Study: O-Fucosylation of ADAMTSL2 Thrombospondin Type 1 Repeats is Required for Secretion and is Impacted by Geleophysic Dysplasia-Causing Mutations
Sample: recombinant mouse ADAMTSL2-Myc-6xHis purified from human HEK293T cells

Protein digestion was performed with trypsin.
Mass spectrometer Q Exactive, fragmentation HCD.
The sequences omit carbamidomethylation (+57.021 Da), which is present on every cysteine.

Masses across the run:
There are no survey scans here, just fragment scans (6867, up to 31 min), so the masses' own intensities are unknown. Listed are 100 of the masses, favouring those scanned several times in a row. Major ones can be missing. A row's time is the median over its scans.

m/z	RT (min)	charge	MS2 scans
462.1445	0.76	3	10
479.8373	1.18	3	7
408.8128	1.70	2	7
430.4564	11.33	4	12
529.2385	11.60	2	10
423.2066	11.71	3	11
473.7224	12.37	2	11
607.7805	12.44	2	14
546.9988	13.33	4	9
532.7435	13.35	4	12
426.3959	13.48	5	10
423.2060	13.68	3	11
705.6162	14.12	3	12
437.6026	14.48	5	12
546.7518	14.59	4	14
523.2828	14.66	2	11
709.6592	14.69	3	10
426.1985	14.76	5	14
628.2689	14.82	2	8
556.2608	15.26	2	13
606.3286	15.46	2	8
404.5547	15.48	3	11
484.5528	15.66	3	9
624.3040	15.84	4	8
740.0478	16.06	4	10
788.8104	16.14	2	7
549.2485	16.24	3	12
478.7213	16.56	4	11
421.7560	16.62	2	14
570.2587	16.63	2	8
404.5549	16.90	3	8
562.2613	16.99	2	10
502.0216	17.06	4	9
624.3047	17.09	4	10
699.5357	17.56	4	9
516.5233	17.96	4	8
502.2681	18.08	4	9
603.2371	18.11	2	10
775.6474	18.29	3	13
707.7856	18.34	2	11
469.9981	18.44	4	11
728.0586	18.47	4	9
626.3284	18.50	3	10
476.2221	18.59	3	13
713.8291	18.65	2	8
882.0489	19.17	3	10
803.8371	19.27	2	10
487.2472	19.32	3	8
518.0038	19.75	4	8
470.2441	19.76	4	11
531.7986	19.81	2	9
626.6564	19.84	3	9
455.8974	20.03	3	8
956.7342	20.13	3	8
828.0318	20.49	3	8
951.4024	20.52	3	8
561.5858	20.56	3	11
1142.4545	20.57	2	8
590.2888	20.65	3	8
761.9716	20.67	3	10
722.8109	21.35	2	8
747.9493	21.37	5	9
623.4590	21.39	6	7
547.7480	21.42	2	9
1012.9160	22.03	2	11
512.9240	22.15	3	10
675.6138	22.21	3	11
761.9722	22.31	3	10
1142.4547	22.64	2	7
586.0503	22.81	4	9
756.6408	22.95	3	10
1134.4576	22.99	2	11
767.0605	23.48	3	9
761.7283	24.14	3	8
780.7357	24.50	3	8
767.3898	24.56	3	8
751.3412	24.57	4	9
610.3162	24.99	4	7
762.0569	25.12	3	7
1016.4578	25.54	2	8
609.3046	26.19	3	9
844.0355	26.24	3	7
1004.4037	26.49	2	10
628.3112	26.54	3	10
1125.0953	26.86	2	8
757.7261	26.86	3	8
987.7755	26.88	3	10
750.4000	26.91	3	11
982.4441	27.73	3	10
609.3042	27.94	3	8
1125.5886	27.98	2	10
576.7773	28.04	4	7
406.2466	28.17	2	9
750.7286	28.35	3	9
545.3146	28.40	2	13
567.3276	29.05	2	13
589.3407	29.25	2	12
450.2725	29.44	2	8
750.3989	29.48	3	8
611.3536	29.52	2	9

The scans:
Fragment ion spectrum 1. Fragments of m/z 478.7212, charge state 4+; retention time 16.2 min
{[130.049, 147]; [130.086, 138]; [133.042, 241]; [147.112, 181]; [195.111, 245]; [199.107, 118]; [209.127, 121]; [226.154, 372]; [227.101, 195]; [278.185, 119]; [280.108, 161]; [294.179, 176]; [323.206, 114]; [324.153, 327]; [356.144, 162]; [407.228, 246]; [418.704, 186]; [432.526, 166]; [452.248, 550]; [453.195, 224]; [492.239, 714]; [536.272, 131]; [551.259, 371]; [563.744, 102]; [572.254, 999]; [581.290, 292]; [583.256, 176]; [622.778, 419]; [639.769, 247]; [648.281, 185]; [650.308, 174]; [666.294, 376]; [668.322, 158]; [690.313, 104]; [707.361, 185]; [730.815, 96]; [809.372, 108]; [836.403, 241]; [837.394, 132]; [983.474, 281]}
ID: KPPEESTCFERPCFK, probability 98%
Protein: ADAMTS-like protein 2 (Adamtsl2, Q7TSK7)
Ions assigned: y1-NH3 130.09; imm. C(cam) 133.04; y1 147.11; int(PP) 195.11; int(PE-CO) 199.11; b2-NH3 209.13; b2 226.15; int(PE) 227.10; y2 294.18; b3 323.21; int(PPE) 324.15; int(PEE) 356.14; y6++ 418.70; b4 452.25; int(PPEE) 453.20; y7++ 492.24; y4 551.26; y8-NH3++ 563.74; y8++ 572.25; b5 581.29; y9++ 622.78; b6-H2O 650.31; y10++ 666.29; b6 668.32; y5 707.36; y11++ 730.82; y6 836.40; y7 983.47

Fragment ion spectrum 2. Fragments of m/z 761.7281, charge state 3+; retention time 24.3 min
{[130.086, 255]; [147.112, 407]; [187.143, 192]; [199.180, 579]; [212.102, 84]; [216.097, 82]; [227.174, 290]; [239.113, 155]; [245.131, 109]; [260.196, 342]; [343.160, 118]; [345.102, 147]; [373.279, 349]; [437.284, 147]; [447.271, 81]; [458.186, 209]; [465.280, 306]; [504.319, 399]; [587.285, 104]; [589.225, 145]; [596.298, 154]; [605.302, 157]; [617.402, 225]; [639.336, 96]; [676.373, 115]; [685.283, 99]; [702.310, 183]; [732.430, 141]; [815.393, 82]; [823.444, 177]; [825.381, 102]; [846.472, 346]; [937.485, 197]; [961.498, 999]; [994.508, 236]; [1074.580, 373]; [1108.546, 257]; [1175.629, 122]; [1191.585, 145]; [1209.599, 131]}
ID: IITHPNFNGNTLDNDIMLIK, probability 99%
Protein: Trypsin (P00761, Sus scrofa), a common contaminant
Ions assigned: y1-NH3 130.09; y1 147.11; y3++ 187.14; a2 199.18; int(PN) 212.10; int(NT) 216.10; b2 227.17; int(TH) 239.11; int(IM) 245.13; y2 260.20; int(LDN) 343.16; int(DND) 345.10; y3 373.28; a4 437.28; b4-H2O 447.27; int(LDND) 458.19; b4 465.28; y4 504.32; b11-H2O++ 596.30; b11++ 605.30; y5 617.40; b6 676.37; y6 732.43; b7 823.44; b15-NH3++ 825.38; y7 846.47; b8 937.49; y8 961.50; b9 994.51; y9 1074.58; b10 1108.55; y10 1175.63; b11-H2O 1191.59; b11 1209.60

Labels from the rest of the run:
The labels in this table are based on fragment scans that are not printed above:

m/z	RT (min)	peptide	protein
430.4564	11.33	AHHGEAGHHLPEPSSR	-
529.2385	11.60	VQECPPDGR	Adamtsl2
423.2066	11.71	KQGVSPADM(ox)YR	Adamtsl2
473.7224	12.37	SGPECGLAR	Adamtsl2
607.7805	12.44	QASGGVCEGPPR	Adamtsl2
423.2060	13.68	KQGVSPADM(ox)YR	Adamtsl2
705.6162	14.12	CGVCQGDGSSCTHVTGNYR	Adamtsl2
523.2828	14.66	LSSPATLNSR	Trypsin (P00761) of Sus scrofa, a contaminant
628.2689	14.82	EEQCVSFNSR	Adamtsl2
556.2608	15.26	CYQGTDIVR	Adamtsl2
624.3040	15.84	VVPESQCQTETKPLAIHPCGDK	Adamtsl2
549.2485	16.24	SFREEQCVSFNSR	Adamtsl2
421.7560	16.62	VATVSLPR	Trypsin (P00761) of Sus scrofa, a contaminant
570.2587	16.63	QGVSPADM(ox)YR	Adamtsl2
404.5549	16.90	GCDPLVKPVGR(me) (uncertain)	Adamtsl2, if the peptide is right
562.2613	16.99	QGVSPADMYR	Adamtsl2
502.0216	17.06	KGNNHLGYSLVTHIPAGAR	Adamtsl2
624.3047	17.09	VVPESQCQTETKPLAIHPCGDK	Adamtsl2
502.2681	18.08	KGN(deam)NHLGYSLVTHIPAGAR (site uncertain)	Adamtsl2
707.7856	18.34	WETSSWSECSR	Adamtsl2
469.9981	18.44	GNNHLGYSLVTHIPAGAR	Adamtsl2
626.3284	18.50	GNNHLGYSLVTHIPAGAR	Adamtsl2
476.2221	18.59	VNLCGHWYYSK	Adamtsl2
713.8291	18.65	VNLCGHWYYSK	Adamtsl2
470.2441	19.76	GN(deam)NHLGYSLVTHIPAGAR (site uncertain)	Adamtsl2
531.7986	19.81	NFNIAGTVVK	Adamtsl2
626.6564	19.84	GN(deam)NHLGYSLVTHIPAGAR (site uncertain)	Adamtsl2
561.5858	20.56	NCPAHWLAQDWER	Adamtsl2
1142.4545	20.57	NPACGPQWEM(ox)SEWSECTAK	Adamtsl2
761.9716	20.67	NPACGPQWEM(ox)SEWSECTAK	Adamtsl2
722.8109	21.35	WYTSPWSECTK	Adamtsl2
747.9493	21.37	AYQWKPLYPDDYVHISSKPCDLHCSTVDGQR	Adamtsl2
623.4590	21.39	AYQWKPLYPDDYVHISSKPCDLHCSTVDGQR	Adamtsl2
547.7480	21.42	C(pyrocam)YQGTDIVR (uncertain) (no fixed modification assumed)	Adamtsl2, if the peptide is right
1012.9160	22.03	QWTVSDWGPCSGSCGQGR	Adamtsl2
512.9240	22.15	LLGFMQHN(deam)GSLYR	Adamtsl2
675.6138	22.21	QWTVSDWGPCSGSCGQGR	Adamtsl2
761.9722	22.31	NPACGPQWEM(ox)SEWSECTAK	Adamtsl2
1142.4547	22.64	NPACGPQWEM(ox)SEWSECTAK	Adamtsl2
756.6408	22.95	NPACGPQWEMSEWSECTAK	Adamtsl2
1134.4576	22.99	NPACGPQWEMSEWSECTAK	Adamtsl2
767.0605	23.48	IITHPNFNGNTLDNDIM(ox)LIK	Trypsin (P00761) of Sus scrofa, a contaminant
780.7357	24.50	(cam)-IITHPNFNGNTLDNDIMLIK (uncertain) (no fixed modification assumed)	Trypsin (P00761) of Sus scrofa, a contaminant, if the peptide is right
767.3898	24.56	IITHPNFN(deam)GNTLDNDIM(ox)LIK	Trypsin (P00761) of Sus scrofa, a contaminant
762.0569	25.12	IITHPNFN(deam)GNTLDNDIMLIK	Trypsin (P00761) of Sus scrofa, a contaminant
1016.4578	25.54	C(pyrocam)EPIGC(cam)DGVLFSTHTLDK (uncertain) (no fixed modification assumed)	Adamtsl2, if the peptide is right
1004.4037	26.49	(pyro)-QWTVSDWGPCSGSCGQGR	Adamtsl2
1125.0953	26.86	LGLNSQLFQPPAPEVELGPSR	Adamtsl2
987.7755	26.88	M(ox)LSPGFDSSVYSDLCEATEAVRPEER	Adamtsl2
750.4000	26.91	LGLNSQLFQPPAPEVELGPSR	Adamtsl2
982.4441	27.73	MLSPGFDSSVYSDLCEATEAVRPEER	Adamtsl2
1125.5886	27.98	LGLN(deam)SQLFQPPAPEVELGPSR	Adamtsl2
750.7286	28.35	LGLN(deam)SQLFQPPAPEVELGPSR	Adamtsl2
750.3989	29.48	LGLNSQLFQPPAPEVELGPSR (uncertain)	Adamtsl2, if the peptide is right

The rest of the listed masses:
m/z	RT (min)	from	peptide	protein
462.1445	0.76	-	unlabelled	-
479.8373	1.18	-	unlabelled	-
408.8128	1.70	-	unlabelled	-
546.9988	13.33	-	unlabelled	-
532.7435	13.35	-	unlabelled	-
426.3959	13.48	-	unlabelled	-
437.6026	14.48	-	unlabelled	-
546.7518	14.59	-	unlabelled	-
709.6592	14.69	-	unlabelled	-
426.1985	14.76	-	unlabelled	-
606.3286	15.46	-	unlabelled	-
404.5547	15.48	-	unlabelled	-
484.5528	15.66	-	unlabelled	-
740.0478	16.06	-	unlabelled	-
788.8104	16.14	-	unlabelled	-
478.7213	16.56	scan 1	KPPEESTCFERPCFK	Adamtsl2
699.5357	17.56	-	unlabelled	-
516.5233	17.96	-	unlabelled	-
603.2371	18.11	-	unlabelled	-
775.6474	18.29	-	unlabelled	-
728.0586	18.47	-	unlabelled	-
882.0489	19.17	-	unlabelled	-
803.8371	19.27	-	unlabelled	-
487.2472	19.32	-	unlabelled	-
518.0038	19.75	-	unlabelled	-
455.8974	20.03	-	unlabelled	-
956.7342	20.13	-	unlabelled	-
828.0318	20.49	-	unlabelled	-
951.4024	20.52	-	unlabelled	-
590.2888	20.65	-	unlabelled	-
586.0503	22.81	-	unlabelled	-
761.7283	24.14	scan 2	IITHPNFNGNTLDNDIMLIK	Trypsin (P00761) of Sus scrofa, a contaminant
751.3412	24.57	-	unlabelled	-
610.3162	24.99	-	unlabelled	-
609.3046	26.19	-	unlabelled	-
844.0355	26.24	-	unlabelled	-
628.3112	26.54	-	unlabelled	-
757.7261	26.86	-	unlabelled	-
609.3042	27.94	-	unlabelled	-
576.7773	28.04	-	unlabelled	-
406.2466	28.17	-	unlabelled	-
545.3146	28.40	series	probably an ethoxylated polymer, one of a series with steps of C2H4O	-
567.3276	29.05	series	probably an ethoxylated polymer, one of a series with steps of C2H4O	-
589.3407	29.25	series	probably an ethoxylated polymer, one of a series with steps of C2H4O	-
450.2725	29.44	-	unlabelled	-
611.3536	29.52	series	probably an ethoxylated polymer, one of a series with steps of C2H4O	-

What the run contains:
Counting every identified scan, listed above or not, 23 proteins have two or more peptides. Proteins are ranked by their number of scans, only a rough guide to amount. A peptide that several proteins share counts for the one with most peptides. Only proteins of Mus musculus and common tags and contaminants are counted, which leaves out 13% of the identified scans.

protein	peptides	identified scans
ADAMTS-like protein 2 (Adamtsl2, Q7TSK7)	81	795
Trypsin (P00761, Sus scrofa), a common contaminant	7	76
Tubulin alpha-1B chain (Tuba1b, P05213) (or a close relative)	11	23
Heterogeneous nuclear ribonucleoprotein L (Hnrnpl, Q8R081)	7	21
Splicing factor, proline- and glutamine-rich (Sfpq, Q8VIJ6)	7	21
Albumin (ALB, P02769, Bos taurus), a common contaminant	12	17
Alpha-2-macroglobulin (A2M, Q7SIH1, Bos taurus), a common contaminant	12	17
Tubulin beta-5 chain (Tubb5, P99024)	10	14
Actin, cytoplasmic 1 (Actb, P60710) (or a close relative)	8	13
Non-POU domain-containing octamer-binding protein (Nono, Q99K48)	4	6
Hemoglobin subunit beta (HBB, P02070, Bos taurus), a common contaminant	3	6
Insulin-1 (Ins1, P01325)	3	5
Calsyntenin-3 (Clstn3, Q99JH7)	4	4
Splicing factor 3B subunit 2 (Sf3b2, Q3UJB0)	3	3
Pyruvate kinase PKM (Pkm, P52480)	3	3
GTP-binding nuclear protein Ran (Ran, P62827)	2	3
S-methyl-5'-thioadenosine phosphorylase (Mtap, Q9CQ65)	2	3
trypsin (Try10, Q792Z1)	2	3
Thioredoxin-interacting protein (Txnip, Q91X82)	2	3
Elongation factor 1-alpha 1 (Eef1a1, P10126)	2	2
Heat shock 70 kDa protein 1A (Hspa1a, Q61696) (or a close relative)	2	2
Small ribosomal subunit protein uS2 (Rpsa, P14206)	2	2
Splicing factor 3B subunit 4 (Sf3b4, Q8QZY9)	2	2